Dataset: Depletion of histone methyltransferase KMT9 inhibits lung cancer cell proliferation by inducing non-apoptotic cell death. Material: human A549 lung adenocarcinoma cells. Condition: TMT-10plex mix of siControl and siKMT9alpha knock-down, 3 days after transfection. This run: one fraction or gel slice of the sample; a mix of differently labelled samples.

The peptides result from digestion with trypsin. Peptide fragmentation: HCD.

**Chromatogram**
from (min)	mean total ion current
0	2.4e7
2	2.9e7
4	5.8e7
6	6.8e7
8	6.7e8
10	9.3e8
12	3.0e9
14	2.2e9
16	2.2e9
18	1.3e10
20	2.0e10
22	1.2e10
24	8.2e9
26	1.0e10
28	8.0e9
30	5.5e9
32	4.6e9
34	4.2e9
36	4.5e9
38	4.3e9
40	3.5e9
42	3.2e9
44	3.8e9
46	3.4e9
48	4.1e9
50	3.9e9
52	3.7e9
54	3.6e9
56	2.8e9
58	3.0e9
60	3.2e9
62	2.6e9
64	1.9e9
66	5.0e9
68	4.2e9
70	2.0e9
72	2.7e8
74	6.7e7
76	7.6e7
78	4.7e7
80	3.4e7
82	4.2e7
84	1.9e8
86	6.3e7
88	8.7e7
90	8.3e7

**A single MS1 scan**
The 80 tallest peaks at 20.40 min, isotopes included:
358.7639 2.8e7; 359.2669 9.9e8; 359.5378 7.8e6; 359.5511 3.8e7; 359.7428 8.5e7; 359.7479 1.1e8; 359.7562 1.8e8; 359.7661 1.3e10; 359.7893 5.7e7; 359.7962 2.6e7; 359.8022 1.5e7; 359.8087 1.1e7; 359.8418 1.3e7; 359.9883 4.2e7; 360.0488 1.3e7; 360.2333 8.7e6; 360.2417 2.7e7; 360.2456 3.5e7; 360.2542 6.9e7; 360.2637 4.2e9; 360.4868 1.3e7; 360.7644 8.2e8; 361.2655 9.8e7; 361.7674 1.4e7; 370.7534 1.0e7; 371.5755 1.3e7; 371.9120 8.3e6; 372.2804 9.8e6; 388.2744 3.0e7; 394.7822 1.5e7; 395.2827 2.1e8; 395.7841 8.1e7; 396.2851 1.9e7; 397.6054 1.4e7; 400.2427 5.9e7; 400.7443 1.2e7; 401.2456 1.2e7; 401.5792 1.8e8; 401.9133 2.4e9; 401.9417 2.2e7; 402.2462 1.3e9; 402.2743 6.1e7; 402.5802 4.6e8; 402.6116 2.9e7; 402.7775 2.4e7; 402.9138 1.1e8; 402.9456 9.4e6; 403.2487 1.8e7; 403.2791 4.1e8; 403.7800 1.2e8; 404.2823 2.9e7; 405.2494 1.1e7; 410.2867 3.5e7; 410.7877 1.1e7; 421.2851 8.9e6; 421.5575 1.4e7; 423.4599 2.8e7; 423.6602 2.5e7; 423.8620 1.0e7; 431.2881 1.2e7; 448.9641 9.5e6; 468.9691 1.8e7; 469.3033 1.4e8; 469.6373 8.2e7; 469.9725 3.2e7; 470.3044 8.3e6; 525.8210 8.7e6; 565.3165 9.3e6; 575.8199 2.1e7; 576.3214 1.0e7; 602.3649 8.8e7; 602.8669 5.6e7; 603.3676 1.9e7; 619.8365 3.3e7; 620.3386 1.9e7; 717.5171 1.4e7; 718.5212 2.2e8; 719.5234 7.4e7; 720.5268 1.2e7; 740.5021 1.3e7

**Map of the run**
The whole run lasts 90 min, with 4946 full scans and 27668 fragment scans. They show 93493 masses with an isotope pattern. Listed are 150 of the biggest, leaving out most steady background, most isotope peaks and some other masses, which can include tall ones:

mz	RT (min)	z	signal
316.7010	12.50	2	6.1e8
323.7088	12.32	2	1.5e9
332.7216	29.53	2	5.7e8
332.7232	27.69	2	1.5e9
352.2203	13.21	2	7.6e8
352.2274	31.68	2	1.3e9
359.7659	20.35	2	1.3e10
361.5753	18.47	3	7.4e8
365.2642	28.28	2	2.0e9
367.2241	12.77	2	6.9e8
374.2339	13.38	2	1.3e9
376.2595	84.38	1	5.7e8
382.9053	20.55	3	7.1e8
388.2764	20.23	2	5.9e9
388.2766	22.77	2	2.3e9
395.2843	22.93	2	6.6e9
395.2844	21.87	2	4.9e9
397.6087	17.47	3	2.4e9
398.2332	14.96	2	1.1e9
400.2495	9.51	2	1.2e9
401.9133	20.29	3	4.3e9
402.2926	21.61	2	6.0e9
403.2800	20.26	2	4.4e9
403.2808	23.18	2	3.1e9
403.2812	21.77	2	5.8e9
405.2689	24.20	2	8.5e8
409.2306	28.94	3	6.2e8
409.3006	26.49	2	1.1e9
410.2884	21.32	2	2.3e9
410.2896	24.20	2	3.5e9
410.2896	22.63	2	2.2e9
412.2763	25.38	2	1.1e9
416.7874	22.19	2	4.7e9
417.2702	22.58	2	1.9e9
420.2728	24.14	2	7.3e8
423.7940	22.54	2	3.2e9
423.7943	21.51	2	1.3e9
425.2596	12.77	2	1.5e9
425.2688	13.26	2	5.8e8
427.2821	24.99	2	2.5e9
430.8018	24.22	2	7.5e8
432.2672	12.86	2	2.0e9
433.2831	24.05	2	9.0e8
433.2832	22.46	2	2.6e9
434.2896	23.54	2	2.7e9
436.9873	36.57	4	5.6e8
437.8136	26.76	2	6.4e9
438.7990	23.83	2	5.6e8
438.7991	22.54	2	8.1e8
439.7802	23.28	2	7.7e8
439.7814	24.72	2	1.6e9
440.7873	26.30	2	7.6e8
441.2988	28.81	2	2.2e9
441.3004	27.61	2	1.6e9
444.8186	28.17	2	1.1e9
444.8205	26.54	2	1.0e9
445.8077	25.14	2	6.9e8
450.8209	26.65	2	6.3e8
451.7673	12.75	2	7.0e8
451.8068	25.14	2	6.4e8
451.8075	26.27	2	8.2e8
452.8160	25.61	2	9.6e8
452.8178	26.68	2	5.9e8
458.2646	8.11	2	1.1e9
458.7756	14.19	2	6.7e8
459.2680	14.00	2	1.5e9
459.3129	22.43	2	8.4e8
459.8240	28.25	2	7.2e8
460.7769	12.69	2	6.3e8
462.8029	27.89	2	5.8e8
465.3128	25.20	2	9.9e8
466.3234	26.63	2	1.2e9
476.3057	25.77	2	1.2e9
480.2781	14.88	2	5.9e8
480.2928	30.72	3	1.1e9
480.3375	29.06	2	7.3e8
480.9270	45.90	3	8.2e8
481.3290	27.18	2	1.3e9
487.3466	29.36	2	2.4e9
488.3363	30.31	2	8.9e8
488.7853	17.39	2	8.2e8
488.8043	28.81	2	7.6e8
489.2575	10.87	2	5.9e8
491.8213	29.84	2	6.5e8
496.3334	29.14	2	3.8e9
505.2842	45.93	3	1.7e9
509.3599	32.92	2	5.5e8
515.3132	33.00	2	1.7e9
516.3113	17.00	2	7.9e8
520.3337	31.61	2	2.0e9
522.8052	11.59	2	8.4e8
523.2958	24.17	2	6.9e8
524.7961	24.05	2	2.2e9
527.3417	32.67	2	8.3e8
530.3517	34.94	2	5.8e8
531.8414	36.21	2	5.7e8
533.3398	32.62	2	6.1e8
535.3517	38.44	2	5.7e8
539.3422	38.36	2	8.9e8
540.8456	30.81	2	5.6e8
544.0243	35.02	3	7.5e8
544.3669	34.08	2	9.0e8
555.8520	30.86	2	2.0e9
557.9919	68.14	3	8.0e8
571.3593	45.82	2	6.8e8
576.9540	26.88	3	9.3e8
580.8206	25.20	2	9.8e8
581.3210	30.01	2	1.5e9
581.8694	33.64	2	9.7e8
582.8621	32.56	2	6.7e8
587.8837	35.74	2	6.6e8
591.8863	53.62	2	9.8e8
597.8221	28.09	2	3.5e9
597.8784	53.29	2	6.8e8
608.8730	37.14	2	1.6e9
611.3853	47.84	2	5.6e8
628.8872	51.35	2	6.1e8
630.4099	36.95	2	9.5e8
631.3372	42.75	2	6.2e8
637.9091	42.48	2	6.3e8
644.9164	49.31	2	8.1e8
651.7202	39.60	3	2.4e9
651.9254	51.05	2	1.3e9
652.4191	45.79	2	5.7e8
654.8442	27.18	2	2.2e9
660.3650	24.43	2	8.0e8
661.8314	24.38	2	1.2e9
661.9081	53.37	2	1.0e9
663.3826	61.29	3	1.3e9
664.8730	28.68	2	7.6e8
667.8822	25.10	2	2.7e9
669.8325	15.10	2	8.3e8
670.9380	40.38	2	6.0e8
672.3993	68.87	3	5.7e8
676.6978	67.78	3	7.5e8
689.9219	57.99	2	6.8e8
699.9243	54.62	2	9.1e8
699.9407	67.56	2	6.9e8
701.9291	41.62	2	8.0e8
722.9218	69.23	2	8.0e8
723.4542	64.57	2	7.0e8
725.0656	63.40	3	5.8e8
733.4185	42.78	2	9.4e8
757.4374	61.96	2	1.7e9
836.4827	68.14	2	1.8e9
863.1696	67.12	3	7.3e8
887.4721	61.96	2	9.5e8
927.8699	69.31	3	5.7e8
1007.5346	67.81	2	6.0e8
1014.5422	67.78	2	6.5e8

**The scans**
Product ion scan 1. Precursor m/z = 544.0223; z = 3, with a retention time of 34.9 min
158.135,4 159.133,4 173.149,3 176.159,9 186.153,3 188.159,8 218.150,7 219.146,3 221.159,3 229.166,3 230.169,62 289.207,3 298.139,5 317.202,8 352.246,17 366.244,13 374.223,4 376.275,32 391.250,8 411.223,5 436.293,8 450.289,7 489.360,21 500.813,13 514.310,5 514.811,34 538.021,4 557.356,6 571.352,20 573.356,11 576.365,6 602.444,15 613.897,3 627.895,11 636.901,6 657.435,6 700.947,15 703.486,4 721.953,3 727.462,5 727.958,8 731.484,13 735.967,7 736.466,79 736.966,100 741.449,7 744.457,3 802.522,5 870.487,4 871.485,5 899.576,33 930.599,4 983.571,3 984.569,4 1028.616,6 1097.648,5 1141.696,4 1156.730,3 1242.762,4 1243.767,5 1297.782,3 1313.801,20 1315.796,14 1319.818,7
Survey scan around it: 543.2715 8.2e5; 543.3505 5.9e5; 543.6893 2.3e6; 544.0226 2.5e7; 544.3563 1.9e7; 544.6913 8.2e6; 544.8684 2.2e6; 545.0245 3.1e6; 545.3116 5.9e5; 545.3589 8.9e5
Peak labels:
376.28  y1
489.36  y2
602.44  y3
802.52  y5
657.44  y8++
317.20  b1
374.22  b2
731.48  b3
366.24  b3++
899.58  b5
450.29  b5++
1028.62  b6
514.81  b6++
1141.70  b7
571.35  b7++
627.90  b8++
289.21  a1
703.49  a3
538.02  prec-H2O+++
298.14  internal-PAE
411.22  internal-PAEL
230.17  tag ion
Possible identities:
#1 [TMT6plex]-SGK[TMT6plex]PAELLK[TMT6plex] (prob. 99%)

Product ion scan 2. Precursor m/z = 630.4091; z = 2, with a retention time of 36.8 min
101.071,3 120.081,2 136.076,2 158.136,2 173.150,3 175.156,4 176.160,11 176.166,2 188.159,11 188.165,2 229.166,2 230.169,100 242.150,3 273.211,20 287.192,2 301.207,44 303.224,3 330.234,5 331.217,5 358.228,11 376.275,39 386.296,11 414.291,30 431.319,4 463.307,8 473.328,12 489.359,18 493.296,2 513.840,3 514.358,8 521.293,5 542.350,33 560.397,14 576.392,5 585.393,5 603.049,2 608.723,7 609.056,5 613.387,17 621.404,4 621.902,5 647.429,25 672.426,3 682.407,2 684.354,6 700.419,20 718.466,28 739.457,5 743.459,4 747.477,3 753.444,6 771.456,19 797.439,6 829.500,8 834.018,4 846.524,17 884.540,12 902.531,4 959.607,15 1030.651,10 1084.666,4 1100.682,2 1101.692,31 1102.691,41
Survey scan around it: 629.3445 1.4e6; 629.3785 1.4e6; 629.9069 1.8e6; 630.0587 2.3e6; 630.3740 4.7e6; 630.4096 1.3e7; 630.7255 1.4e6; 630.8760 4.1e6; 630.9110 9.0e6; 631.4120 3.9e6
Peak labels:
376.28  y1
489.36  y2
560.40  y3
647.43  y4
718.47  y5
846.52  y6
959.61  y7
301.21  b1
414.29  b2
542.35  b3
613.39  b4
700.42  b5
771.46  b6
884.54  b7
829.50  y6-NH3
682.41  b5-H2O
753.44  b6-H2O
273.21  a1
386.30  a2
514.36  a3
585.39  a4
672.43  a5
743.46  a6
621.40  prec-H2O++
242.15  internal-LQ
101.07  immonium Q
230.17  tag ion
621.90  prec-H2O++ 13C
Possible identities:
#1 [TMT6plex]-ALQASALK[TMT6plex] (prob. 99%)

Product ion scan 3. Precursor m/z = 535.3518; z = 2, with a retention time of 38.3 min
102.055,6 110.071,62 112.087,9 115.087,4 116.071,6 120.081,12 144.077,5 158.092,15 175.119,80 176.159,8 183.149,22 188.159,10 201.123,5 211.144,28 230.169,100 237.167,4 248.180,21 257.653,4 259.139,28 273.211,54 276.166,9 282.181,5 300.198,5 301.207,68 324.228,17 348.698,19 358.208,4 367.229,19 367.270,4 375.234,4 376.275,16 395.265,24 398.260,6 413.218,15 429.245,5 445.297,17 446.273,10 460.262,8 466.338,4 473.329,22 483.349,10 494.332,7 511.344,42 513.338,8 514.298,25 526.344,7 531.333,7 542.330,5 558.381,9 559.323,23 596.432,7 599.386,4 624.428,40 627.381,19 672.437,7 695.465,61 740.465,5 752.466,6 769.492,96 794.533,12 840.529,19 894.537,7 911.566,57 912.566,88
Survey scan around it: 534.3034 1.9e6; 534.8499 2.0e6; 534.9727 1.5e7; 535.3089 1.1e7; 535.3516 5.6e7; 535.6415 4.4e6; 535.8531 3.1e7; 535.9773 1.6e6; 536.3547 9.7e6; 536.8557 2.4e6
Peak labels:
175.12  y1
276.17  y2
375.23  y3
446.27  y4
672.44  y6
769.49  y7
301.21  b1
398.26  b2
511.34  b3
624.43  b4
695.47  b5
794.53  b6
158.09  y1-NH3
259.14  y2-NH3
358.21  y3-NH3
429.25  y4-NH3
542.33  y5-NH3
752.47  y7-NH3
273.21  a1
483.35  a3
596.43  a4
526.34  prec-H2O++
183.15  internal-PI-CO
201.12  internal-VT
211.14  internal-PI
324.23  internal-PII
395.27  internal-PIIA
494.33  internal-PIIAV
112.09  immonium R-NH3
230.17  tag ion
Possible identities:
#1 [TMT6plex]-APIIAVTR (prob. 99%)

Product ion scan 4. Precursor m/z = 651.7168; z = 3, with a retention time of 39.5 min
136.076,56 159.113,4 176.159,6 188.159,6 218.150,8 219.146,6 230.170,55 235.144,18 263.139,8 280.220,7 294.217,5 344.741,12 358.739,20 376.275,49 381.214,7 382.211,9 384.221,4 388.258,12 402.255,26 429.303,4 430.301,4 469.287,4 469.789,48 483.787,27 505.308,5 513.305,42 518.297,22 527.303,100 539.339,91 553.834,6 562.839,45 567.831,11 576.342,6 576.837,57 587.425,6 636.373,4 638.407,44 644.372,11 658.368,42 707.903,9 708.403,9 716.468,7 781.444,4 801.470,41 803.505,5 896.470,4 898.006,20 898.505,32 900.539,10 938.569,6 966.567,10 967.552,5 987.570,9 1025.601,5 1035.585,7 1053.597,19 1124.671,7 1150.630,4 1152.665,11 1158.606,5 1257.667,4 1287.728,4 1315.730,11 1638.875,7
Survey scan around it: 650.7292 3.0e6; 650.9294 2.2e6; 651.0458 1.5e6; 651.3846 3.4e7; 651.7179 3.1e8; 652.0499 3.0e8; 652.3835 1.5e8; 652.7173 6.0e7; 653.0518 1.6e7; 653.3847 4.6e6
Peak labels:
376.28  y1
539.34  y2
638.41  y3
801.47  y4
900.54  y5
987.57  y6
1150.63  y7
587.43  b1
294.22  b1++
716.47  b2
358.74  b2++
803.51  b3
402.26  b3++
966.57  b4
483.79  b4++
1053.60  b5
527.30  b5++
1152.67  b6
576.84  b6++
1315.73  b7
658.37  b7++
707.90  b8++
1035.59  b5-H2O
518.30  b5-H2O++
567.83  b6-H2O++
938.57  a4
1025.60  a5
1124.67  a6
1287.73  a7
235.14  internal-VY-CO
263.14  internal-VY
136.08  immonium Y
230.17  tag ion
708.40  b8++ 13C
Possible identities:
#1 [TMT6plex]-K[TMT6plex]ESYSVYVYK[TMT6plex] (prob. 99%)

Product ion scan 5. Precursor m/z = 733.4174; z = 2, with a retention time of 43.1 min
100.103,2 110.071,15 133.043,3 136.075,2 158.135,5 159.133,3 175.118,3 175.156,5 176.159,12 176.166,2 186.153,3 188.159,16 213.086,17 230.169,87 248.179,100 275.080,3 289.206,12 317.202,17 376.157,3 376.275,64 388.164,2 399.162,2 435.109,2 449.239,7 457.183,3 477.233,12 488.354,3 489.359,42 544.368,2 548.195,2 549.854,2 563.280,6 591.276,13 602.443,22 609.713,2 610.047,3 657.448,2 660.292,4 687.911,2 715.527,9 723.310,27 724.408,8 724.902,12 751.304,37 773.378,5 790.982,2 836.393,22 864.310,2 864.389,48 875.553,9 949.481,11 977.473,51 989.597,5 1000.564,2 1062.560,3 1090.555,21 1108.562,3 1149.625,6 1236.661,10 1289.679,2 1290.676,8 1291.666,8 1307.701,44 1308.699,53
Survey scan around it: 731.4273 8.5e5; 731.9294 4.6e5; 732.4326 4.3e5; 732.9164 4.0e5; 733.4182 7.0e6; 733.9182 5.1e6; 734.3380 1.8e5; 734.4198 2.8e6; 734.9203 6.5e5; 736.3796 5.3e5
Peak labels:
376.28  y1
489.36  y2
602.44  y3
715.53  y4
875.55  y5
989.60  y6
1149.63  y7
317.20  b1
477.23  b2
591.28  b3
751.30  b4
864.39  b5
977.47  b6
1090.56  b7
289.21  a1
449.24  a2
563.28  a3
723.31  a4
836.39  a5
949.48  a6
1062.56  a7
724.41  prec-H2O++
724.90  prec-NH3++
275.08  internal-C[Carbamidomethyl]N
388.16  internal-NC[Carbamidomethyl]L
435.11  internal-C[Carbamidomethyl]NC[Carbamidomethyl]
548.20  internal-C[Carbamidomethyl]NC[Carbamidomethyl]L
133.04  immonium C(cam)
230.17  tag ion
Possible identities:
#1 [TMT6plex]-SC[Carbamidomethyl]NC[Carbamidomethyl]LLLK[TMT6plex] (prob. 99%)

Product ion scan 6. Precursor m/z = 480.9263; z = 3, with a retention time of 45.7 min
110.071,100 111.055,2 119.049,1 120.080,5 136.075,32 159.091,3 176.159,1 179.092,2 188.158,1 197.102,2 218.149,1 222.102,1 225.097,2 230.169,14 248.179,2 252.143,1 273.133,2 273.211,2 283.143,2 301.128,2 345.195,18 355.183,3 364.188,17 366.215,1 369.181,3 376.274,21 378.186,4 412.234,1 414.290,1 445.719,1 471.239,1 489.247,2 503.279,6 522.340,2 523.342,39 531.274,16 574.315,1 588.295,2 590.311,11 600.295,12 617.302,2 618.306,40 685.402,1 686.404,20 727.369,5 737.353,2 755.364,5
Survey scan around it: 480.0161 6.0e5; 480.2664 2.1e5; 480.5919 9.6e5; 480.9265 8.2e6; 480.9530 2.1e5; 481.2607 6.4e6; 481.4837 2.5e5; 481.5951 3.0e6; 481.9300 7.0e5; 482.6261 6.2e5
Peak labels:
376.27  y1
523.34  y2
686.40  y3
412.23  y4++
345.20  b1
531.27  b2
618.31  b3
755.36  b4
378.19  b4++
600.30  b3-H2O
737.35  b4-H2O
369.18  b4-H2O++
503.28  a2
590.31  a3
727.37  a4
197.10  internal-SH-CO
225.10  internal-SH
273.13  internal-HY-CO
301.13  internal-HY
110.07  immonium H
120.08  immonium F
136.08  immonium Y
159.09  immonium W
230.17  tag ion
Possible identities:
#1 [TMT6plex]-DWSHYFK[TMT6plex] (prob. 99%)

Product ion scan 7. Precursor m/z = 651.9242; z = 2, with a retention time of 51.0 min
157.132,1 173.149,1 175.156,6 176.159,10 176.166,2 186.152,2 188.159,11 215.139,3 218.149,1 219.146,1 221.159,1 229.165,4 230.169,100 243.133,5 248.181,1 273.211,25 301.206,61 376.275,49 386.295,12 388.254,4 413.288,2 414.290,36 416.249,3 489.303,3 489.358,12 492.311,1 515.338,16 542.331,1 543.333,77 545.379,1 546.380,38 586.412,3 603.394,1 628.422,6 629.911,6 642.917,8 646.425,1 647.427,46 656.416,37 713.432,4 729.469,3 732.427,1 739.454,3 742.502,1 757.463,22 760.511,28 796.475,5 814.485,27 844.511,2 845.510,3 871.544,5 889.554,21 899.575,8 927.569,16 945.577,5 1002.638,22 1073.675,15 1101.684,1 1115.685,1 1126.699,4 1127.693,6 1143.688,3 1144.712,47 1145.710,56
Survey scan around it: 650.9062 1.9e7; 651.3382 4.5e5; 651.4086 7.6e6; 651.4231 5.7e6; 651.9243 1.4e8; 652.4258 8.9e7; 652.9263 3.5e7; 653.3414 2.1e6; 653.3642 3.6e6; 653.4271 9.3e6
Peak labels:
376.28  y1
489.36  y2
546.38  y3
647.43  y4
760.51  y5
889.55  y6
1002.64  y7
301.21  b1
414.29  b2
543.33  b3
656.42  b4
757.46  b5
814.49  b6
927.57  b7
742.50  y5-H2O
871.54  y6-H2O
739.45  b5-H2O
796.48  b6-H2O
273.21  a1
386.30  a2
515.34  a3
628.42  a4
729.47  a5
899.58  a7
642.92  prec-H2O++
215.14  internal-LT
243.13  internal-LE
230.17  tag ion
Possible identities:
#1 [TMT6plex]-ALELTGLK[TMT6plex] (prob. 99%)

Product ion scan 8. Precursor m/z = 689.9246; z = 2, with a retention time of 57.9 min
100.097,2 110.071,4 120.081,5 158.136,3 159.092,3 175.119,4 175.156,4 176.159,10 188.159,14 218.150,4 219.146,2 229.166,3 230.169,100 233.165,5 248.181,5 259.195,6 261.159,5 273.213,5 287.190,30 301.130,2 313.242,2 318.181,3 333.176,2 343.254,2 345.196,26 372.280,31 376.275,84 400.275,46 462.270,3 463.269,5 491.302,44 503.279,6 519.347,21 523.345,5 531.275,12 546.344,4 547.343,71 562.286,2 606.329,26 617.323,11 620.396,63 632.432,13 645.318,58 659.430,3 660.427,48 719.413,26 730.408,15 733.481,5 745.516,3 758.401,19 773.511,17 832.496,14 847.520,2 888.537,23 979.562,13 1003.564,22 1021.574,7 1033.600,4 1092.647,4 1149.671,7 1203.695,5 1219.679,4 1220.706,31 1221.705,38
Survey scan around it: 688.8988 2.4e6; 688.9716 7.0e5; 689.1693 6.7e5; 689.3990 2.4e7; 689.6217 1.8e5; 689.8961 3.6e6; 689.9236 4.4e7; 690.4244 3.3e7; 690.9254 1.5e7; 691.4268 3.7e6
Peak labels:
376.28  y1
491.30  y2
606.33  y3
719.41  y4
832.50  y5
979.56  y6
1092.65  y7
287.19  b1
400.28  b2
547.34  b3
660.43  b4
773.51  b5
888.54  b6
1003.56  b7
259.20  a1
372.28  a2
519.35  a3
632.43  a4
745.52  a5
233.17  internal-LF-CO
261.16  internal-LF
120.08  immonium F
230.17  tag ion
Possible identities:
#1 [TMT6plex]-GLFIIDDK[TMT6plex] (prob. 99%)
Further peaks fit a co-eluting peptide: [TMT6plex]-DWNIPFK[TMT6plex] [z=2] - y2 523.35, b2 531.28, y3 620.40, b3 645.32, y4 733.48, b4 758.40, y5 847.52, y6 1033.60

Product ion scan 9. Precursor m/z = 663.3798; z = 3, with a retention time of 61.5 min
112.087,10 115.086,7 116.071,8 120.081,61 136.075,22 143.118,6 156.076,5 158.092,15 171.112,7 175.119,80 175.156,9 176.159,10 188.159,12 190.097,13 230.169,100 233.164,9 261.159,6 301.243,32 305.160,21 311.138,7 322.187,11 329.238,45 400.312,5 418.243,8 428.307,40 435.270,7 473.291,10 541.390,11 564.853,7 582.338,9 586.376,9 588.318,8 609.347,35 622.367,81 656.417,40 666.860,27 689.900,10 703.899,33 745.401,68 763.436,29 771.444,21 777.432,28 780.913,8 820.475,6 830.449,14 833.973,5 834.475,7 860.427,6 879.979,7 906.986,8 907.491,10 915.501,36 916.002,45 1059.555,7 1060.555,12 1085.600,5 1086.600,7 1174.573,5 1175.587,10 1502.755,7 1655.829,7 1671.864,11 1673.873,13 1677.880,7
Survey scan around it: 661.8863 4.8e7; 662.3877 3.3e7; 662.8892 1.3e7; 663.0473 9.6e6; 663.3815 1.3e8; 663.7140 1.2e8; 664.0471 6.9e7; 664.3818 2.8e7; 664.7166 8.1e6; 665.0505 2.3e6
Peak labels:
175.12  y1
322.19  y2
435.27  y3
582.34  y4
745.40  y5
860.43  y6
609.35  y7++
666.86  y8++
780.91  y10++
830.45  y11++
329.24  b1
428.31  b2
541.39  b3
656.42  b4
771.44  b5
564.85  b6++
622.37  b7++
703.90  b8++
777.43  b9++
833.97  b10++
158.09  y1-NH3
305.16  y2-NH3
418.24  y3-NH3
301.24  a1
400.31  a2
233.16  internal-FL-CO
261.16  internal-FL
311.14  internal-YF
473.29  internal-DK[TMT6plex]
588.32  internal-DDK[TMT6plex]
112.09  immonium R-NH3
120.08  immonium F
136.08  immonium Y
230.17  tag ion
834.48  b10++ 13C
Possible identities:
#1 [TMT6plex]-VVLDDK[TMT6plex]DYFLFR (prob. 99%)

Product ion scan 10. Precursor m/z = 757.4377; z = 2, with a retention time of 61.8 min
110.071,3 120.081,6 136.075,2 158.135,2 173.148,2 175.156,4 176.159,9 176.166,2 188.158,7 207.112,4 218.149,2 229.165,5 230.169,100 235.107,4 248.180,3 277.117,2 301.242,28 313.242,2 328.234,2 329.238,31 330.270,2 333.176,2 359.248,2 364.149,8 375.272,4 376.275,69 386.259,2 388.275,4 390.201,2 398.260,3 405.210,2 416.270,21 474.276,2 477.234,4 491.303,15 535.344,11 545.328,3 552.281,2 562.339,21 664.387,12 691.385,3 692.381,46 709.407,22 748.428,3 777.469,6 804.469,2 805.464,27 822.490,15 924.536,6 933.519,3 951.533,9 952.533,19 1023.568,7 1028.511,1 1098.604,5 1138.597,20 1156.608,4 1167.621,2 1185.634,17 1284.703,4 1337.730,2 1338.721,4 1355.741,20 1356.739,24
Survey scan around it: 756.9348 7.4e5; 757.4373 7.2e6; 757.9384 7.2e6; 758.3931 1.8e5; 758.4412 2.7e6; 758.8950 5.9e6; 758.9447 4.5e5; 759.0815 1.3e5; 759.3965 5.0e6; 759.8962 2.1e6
Peak labels:
376.28  y1
491.30  y2
562.34  y3
709.41  y4
822.49  y5
951.53  y6
1098.60  y7
1185.63  y8
329.24  b1
416.27  b2
692.38  b4
805.46  b5
952.53  b6
1023.57  b7
1138.60  b8
359.25  y1-NH3
474.28  y2-NH3
933.52  y6-H2O
1167.62  y8-H2O
398.26  b2-H2O
545.33  b3-H2O
301.24  a1
388.28  a2
535.34  a3
664.39  a4
777.47  a5
924.54  a6
748.43  prec-H2O++
207.11  internal-SF-CO
235.11  internal-SF
277.12  internal-FE
364.15  internal-SFE
390.20  internal-FEL
477.23  internal-SFEL
120.08  immonium F
230.17  tag ion
Possible identities:
#1 [TMT6plex]-VSFELFADK[TMT6plex] (prob. 99%)

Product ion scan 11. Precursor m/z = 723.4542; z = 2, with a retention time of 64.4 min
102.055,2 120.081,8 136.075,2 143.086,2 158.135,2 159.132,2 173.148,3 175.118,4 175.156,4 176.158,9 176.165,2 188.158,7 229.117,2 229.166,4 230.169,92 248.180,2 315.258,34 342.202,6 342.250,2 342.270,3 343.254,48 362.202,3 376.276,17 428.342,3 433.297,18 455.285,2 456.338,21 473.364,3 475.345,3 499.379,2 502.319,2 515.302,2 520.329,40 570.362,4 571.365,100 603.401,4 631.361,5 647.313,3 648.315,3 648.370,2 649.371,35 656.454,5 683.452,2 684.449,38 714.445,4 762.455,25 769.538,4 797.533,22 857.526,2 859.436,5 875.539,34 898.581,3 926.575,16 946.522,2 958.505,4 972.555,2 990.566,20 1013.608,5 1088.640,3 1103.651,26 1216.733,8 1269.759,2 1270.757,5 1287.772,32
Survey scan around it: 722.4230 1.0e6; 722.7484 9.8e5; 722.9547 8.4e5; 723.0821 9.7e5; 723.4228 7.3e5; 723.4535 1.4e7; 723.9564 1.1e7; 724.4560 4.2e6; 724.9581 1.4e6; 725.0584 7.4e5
Peak labels:
376.28  y1
433.30  y2
520.33  y3
649.37  y4
762.46  y5
875.54  y6
990.57  y7
1103.65  y8
343.25  b1
456.34  b2
571.37  b3
684.45  b4
797.53  b5
926.58  b6
1013.61  b7
502.32  y3-H2O
631.36  y4-H2O
857.53  y6-H2O
972.56  y7-H2O
315.26  a1
428.34  a2
656.45  a4
769.54  a5
898.58  a6
714.45  prec-H2O++
229.12  internal-LD
342.20  internal-LDL
455.29  internal-LDLI
102.06  immonium E
230.17  tag ion
Possible identities:
#1 [TMT6plex]-ILDLIESGK[TMT6plex] (prob. 99%)
Further peaks fit a co-eluting peptide: [TMT6plex]-SPTSQEVMFLTIQVK[TMT6plex] [z=3] - y2 475.35, b3 515.30, y3 603.40, b6 859.44, b7 958.51

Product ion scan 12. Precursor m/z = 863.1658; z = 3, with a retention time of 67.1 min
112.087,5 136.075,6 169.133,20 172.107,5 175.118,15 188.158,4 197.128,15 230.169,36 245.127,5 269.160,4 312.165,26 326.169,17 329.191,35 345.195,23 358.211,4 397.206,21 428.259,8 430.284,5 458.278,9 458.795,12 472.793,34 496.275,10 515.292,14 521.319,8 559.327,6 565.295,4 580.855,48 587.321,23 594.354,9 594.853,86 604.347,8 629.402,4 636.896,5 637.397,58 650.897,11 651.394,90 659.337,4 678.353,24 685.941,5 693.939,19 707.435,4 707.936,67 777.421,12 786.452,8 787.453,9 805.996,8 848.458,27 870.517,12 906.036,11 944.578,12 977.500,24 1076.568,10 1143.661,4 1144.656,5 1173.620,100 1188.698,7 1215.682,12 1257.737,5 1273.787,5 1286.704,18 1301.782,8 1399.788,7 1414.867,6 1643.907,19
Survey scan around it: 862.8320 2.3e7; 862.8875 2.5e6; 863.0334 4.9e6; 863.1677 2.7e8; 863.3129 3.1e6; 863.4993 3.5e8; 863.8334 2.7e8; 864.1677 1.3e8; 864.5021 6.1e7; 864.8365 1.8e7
Peak labels:
175.12  y1
329.19  y3
428.26  y4
515.29  y5
678.35  y6
777.42  y7
848.46  y8
977.50  y9
1076.57  y10
1173.62  y11
1286.70  y12
1399.79  y13
1643.91  y15
345.20  b1
458.28  b2
587.32  b3
944.58  b4
472.79  b4++
521.32  b5++
1188.70  b6
594.85  b6++
1301.78  b7
651.39  b7++
1414.87  b8
707.94  b8++
806.00  b10++
870.52  b11++
906.04  b12++
312.17  y3-NH3
430.28  a2
559.33  a3
1273.79  a7
169.13  internal-PV-CO
197.13  internal-PV
245.13  internal-PF
326.17  internal-PVE
358.21  internal-PFL
397.21  internal-PVEA
496.28  internal-PVEAV
659.34  internal-PVEAVY
112.09  immonium R-NH3
136.08  immonium Y
230.17  tag ion
Possible identities:
#1 [TMT6plex]-DLEK[TMT6plex]PFLLPVEAVYSVPGR (prob. 99%)

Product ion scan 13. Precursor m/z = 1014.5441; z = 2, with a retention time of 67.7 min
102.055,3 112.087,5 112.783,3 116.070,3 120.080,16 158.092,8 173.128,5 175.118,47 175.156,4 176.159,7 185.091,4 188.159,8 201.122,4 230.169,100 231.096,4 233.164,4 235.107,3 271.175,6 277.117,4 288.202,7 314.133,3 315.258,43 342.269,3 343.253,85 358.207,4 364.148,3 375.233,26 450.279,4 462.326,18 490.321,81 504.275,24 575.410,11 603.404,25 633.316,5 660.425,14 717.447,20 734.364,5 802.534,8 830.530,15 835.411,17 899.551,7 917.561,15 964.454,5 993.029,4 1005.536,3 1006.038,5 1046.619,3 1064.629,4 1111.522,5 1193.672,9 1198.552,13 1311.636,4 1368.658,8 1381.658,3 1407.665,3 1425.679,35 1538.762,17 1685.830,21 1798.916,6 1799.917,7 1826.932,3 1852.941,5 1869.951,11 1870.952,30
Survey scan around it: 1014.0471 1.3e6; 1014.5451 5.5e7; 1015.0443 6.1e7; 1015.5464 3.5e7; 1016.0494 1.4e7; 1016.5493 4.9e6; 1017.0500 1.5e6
Peak labels:
175.12  y1
288.20  y2
375.23  y3
504.28  y4
633.32  y5
734.36  y6
835.41  y7
964.45  y8
1111.52  y9
1198.55  y10
1311.64  y11
1368.66  y12
1425.68  y13
1538.76  y14
1685.83  y15
343.25  b1
490.32  b2
603.40  b3
660.43  b4
717.45  b5
830.53  b6
917.56  b7
1064.63  b8
1193.67  b9
158.09  y1-NH3
271.18  y2-NH3
358.21  y3-NH3
1407.67  y13-H2O
899.55  b7-H2O
1046.62  b8-H2O
315.26  a1
462.33  a2
575.41  a3
802.53  a6
1005.54  prec-H2O++
173.13  internal-LS-CO
201.12  internal-LS
231.10  internal-ET
235.11  internal-SF
277.12  internal-FE
364.15  internal-SFE
102.06  immonium E
112.09  immonium R-NH3
120.08  immonium F
230.17  tag ion
1006.04  prec-H2O++ 13C
Possible identities:
#1 [TMT6plex]-LFIGGLSFETTEESLR (prob. 99%)

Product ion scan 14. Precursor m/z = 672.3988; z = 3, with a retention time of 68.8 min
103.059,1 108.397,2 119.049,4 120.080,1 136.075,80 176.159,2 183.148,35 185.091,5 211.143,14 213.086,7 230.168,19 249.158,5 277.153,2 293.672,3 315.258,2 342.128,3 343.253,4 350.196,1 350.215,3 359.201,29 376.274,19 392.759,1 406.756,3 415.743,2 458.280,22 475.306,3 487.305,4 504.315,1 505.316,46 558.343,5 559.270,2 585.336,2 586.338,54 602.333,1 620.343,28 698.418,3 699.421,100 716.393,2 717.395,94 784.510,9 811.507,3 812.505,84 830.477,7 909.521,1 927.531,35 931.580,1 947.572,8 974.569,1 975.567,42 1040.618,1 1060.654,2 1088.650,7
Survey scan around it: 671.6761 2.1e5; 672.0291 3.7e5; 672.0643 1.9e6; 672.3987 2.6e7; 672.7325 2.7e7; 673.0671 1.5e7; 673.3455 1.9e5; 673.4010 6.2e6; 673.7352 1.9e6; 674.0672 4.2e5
Peak labels:
376.27  y1
505.32  y2
620.34  y3
717.40  y4
359.20  y4++
830.48  y5
415.74  y5++
927.53  y6
1040.62  y7
343.25  b1
458.28  b2
586.34  b3
699.42  b4
812.51  b5
975.57  b6
1088.65  b7
487.31  y2-H2O
602.33  y3-H2O
350.20  y4-H2O++
909.52  y6-H2O
315.26  a1
558.34  a3
784.51  a5
947.57  a6
1060.65  a7
183.15  internal-IP-CO
185.09  internal-PD-CO
211.14  internal-IP
213.09  internal-PD
249.16  internal-IY-CO
277.15  internal-IY
342.13  internal-PDE
136.08  immonium Y
230.17  tag ion
Possible identities:
#1 [TMT6plex]-LDQLIYIPLPDEK[TMT6plex] (prob. 99%)

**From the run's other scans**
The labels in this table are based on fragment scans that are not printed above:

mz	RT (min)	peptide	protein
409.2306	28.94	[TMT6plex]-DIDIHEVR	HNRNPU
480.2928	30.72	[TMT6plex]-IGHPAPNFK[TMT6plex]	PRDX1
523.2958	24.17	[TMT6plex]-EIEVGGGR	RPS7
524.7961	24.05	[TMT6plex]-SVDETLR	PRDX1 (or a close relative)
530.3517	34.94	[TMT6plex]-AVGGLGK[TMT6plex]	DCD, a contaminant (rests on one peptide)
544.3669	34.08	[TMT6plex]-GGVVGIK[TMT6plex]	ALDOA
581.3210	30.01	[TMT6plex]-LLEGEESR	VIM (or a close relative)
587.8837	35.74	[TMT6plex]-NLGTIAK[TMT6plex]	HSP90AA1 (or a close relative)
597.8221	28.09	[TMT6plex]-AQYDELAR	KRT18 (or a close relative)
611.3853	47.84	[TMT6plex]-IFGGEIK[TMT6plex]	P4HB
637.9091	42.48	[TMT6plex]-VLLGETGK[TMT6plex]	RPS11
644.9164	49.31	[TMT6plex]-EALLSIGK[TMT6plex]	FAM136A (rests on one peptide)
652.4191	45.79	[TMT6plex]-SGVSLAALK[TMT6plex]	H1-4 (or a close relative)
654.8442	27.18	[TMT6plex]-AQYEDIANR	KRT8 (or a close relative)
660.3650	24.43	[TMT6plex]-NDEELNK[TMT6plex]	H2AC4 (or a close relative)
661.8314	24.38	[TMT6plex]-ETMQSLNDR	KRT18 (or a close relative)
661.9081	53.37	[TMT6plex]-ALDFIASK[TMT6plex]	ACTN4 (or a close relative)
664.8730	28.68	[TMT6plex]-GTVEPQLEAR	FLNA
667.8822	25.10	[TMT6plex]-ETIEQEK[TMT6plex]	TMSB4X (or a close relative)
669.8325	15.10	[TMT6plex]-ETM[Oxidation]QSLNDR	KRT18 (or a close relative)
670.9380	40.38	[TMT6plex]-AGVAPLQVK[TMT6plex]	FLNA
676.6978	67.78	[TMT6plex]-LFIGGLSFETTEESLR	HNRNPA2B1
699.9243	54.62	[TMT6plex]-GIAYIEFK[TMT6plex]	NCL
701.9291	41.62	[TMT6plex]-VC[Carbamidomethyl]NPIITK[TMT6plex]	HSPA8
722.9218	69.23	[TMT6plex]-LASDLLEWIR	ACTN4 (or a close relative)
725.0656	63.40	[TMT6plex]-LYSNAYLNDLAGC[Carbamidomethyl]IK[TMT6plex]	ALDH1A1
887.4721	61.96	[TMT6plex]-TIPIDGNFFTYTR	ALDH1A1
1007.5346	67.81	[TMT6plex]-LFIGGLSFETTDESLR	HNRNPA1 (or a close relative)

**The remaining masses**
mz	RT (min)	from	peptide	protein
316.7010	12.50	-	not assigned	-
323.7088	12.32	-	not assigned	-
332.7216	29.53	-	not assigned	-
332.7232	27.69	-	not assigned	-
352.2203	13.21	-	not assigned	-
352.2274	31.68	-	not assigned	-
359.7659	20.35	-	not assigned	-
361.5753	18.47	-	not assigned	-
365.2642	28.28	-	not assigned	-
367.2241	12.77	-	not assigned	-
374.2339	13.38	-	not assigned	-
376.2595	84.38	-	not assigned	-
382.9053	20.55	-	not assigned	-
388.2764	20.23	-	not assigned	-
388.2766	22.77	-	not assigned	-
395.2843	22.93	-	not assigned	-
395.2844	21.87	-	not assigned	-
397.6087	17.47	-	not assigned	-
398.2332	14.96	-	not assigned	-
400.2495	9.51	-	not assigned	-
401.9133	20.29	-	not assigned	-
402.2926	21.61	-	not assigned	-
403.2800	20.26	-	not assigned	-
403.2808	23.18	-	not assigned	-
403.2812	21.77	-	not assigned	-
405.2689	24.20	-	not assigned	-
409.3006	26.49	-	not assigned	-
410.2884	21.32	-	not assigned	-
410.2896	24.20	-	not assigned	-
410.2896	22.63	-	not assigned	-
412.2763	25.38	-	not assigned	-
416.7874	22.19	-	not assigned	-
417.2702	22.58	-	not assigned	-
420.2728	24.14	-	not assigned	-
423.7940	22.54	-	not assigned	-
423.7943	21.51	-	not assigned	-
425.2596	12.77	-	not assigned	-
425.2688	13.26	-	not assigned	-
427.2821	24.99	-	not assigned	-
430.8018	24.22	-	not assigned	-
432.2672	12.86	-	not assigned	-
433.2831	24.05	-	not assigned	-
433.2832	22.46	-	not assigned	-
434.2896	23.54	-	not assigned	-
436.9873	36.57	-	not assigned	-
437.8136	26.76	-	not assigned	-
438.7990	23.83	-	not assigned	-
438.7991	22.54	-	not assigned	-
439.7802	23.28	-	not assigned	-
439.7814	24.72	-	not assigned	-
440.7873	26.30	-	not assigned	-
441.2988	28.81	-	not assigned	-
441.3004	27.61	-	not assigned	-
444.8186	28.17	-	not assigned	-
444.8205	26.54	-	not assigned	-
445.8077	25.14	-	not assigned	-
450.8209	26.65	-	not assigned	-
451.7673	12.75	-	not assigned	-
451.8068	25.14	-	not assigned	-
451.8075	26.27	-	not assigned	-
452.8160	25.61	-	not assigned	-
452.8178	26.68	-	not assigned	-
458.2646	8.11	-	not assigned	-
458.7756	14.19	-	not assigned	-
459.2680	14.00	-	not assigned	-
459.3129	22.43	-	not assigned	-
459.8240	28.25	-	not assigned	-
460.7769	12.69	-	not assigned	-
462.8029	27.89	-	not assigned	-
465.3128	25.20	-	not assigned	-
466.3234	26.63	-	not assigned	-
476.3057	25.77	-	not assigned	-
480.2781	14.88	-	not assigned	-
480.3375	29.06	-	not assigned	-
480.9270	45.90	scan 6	[TMT6plex]-DWSHYFK[TMT6plex]	KRT18 (or a close relative)
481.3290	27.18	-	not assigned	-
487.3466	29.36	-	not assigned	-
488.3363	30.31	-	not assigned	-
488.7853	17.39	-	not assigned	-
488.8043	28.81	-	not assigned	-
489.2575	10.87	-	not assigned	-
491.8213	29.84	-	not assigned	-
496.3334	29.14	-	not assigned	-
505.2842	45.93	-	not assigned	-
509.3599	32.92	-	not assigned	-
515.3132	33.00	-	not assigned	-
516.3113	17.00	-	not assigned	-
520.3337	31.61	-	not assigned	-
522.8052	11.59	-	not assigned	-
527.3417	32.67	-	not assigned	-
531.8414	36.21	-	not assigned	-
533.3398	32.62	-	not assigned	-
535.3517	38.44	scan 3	[TMT6plex]-APIIAVTR	PKM
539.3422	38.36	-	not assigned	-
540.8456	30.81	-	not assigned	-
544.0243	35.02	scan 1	[TMT6plex]-SGK[TMT6plex]PAELLK[TMT6plex]	TKT
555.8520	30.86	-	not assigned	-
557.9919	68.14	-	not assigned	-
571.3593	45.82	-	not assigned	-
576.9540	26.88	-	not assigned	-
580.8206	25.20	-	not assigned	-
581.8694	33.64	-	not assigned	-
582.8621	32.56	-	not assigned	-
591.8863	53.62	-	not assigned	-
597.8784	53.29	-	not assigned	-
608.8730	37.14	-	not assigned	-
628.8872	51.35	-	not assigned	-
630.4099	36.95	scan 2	[TMT6plex]-ALQASALK[TMT6plex]	ALDOA
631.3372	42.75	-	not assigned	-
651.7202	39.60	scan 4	[TMT6plex]-K[TMT6plex]ESYSVYVYK[TMT6plex]	H2BC5 (or a close relative)
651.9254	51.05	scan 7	[TMT6plex]-ALELTGLK[TMT6plex]	NCL
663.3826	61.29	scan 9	[TMT6plex]-VVLDDK[TMT6plex]DYFLFR	HSPE1
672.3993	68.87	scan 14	[TMT6plex]-LDQLIYIPLPDEK[TMT6plex]	VCP
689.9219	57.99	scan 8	[TMT6plex]-GLFIIDDK[TMT6plex]	PRDX1 (or a close relative)
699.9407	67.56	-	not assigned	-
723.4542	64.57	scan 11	[TMT6plex]-ILDLIESGK[TMT6plex]	ALDH1A1
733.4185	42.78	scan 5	[TMT6plex]-SC[Carbamidomethyl]NC[Carbamidomethyl]LLLK[TMT6plex]	ENO1
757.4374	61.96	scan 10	[TMT6plex]-VSFELFADK[TMT6plex]	PPIA
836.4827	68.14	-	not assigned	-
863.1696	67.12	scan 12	[TMT6plex]-DLEK[TMT6plex]PFLLPVEAVYSVPGR	TUFM
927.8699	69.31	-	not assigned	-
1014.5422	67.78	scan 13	[TMT6plex]-LFIGGLSFETTEESLR	HNRNPA2B1

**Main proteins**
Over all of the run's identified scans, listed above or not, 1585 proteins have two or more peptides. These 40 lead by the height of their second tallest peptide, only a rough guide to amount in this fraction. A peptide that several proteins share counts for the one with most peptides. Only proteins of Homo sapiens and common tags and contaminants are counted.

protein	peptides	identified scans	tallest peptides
Keratin, type I cytoskeletal 18 (KRT18, P05783)	11	31	3.5e9 1.2e9 8.2e8
10 kDa heat shock protein, mitochondrial (HSPE1, P61604)	2	13	1.3e9 1.1e9
Peroxiredoxin-1 (PRDX1, Q06830)	5	10	2.2e9 1.1e9 6.8e8
Nucleolin (NCL, P19338)	12	18	1.3e9 9.1e8 3.4e8
Fructose-bisphosphate aldolase A (ALDOA, P04075)	5	9	9.5e8 9.0e8 2.6e8
Alpha-actinin-4 (ACTN4, O43707)	16	22	1.0e9 8.0e8 2.1e8
Aldehyde dehydrogenase 1A1 (ALDH1A1, P00352)	13	33	9.5e8 7.0e8 5.8e8
Filamin-A (FLNA, P21333)	31	45	7.6e8 6.0e8 3.3e8
Heterogeneous nuclear ribonucleoproteins C1/C2 (HNRNPC, P07910)	7	12	5.4e8 5.4e8 2.2e8
Heterogeneous nuclear ribonucleoprotein U (HNRNPU, Q00839)	13	25	6.2e8 4.5e8 2.1e8
Pyruvate kinase PKM (PKM, P14618)	12	17	5.7e8 4.5e8 3.2e8
Heat shock protein HSP 90-alpha (HSP90AA1, P07900)	15	41	6.6e8 3.9e8 2.4e8
Aldo-keto reductase family 1 member B1 (AKR1B1, P15121)	5	6	9.2e8 3.7e8 2.1e7
Protein disulfide-isomerase (P4HB, P07237)	7	13	5.6e8 3.6e8 3.3e8
60 kDa heat shock protein, mitochondrial (HSPD1, P10809)	12	27	3.7e8 3.5e8 1.2e8
Elongation factor 2 (EEF2, P13639)	9	20	3.9e8 3.5e8 8.4e7
Histone H1.4 (H1-4, P10412)	5	8	5.7e8 3.0e8 9.2e7
NAD(P)H dehydrogenase [quinone] 1 (NQO1, P15559)	3	9	3.1e8 2.9e8 3.7e7
Prohibitin 1 (PHB1, P35232)	2	4	3.8e8 2.9e8
Heterogeneous nuclear ribonucleoprotein H (HNRNPH1, P31943)	5	8	4.7e8 2.7e8 1.7e7
Heat shock cognate 71 kDa protein (HSPA8, P11142)	11	16	8.0e8 2.5e8 2.1e8
Actin, cytoplasmic 2 (ACTG1, P63261)	20	37	3.5e8 2.4e8 1.6e8
Parkinson disease protein 7 (PARK7, Q99497)	3	5	2.5e8 2.4e8 6.6e6
Filamin-B (FLNB, O75369)	18	27	2.4e8 2.3e8 1.1e8
Myoferlin (MYOF, Q9NZM1)	12	18	3.0e8 2.3e8 8.9e7
T-complex protein 1 subunit beta (CCT2, P78371)	4	8	3.7e8 2.3e8 1.0e7
Vimentin (VIM, P08670)	16	31	1.5e9 2.2e8 8.8e7
Plectin (PLEC, Q15149)	49	74	2.5e8 2.0e8 1.8e8
Glucose-6-phosphate 1-dehydrogenase (G6PD, P11413)	6	11	2.2e8 2.0e8 1.1e7
Probable ATP-dependent RNA helicase DDX5 (DDX5, P17844)	5	9	2.0e8 2.0e8 1.8e8
Small ribosomal subunit protein uS17 (RPS11, P62280)	2	6	6.3e8 2.0e8
Heat shock protein HSP 90-beta (HSP90AB1, P08238)	8	13	5.2e8 1.9e8 4.8e7
Large ribosomal subunit protein uL4 (RPL4, P36578)	4	6	5.2e8 1.9e8 4.7e7
Ras GTPase-activating protein-binding protein 1 (G3BP1, Q13283)	5	8	2.0e8 1.8e8 5.4e6
Myosin-9 (MYH9, P35579)	29	49	3.3e8 1.7e8 6.7e7
Aldo-keto reductase family 1 member C3 (AKR1C3, P42330)	8	19	3.6e8 1.7e8 2.1e7
Protein disulfide-isomerase A4 (PDIA4, P13667)	8	14	2.7e8 1.7e8 1.5e8
X-ray repair cross-complementing protein 6 (XRCC6, P12956)	7	13	3.5e8 1.7e8 5.7e7
Non-selective voltage-gated ion channel VDAC1 (VDAC1, P21796)	3	5	1.8e8 1.7e8 5.3e6
Leucine-rich PPR motif-containing protein, mitochondrial (LRPPRC, P42704)	12	17	1.8e8 1.6e8 1.2e8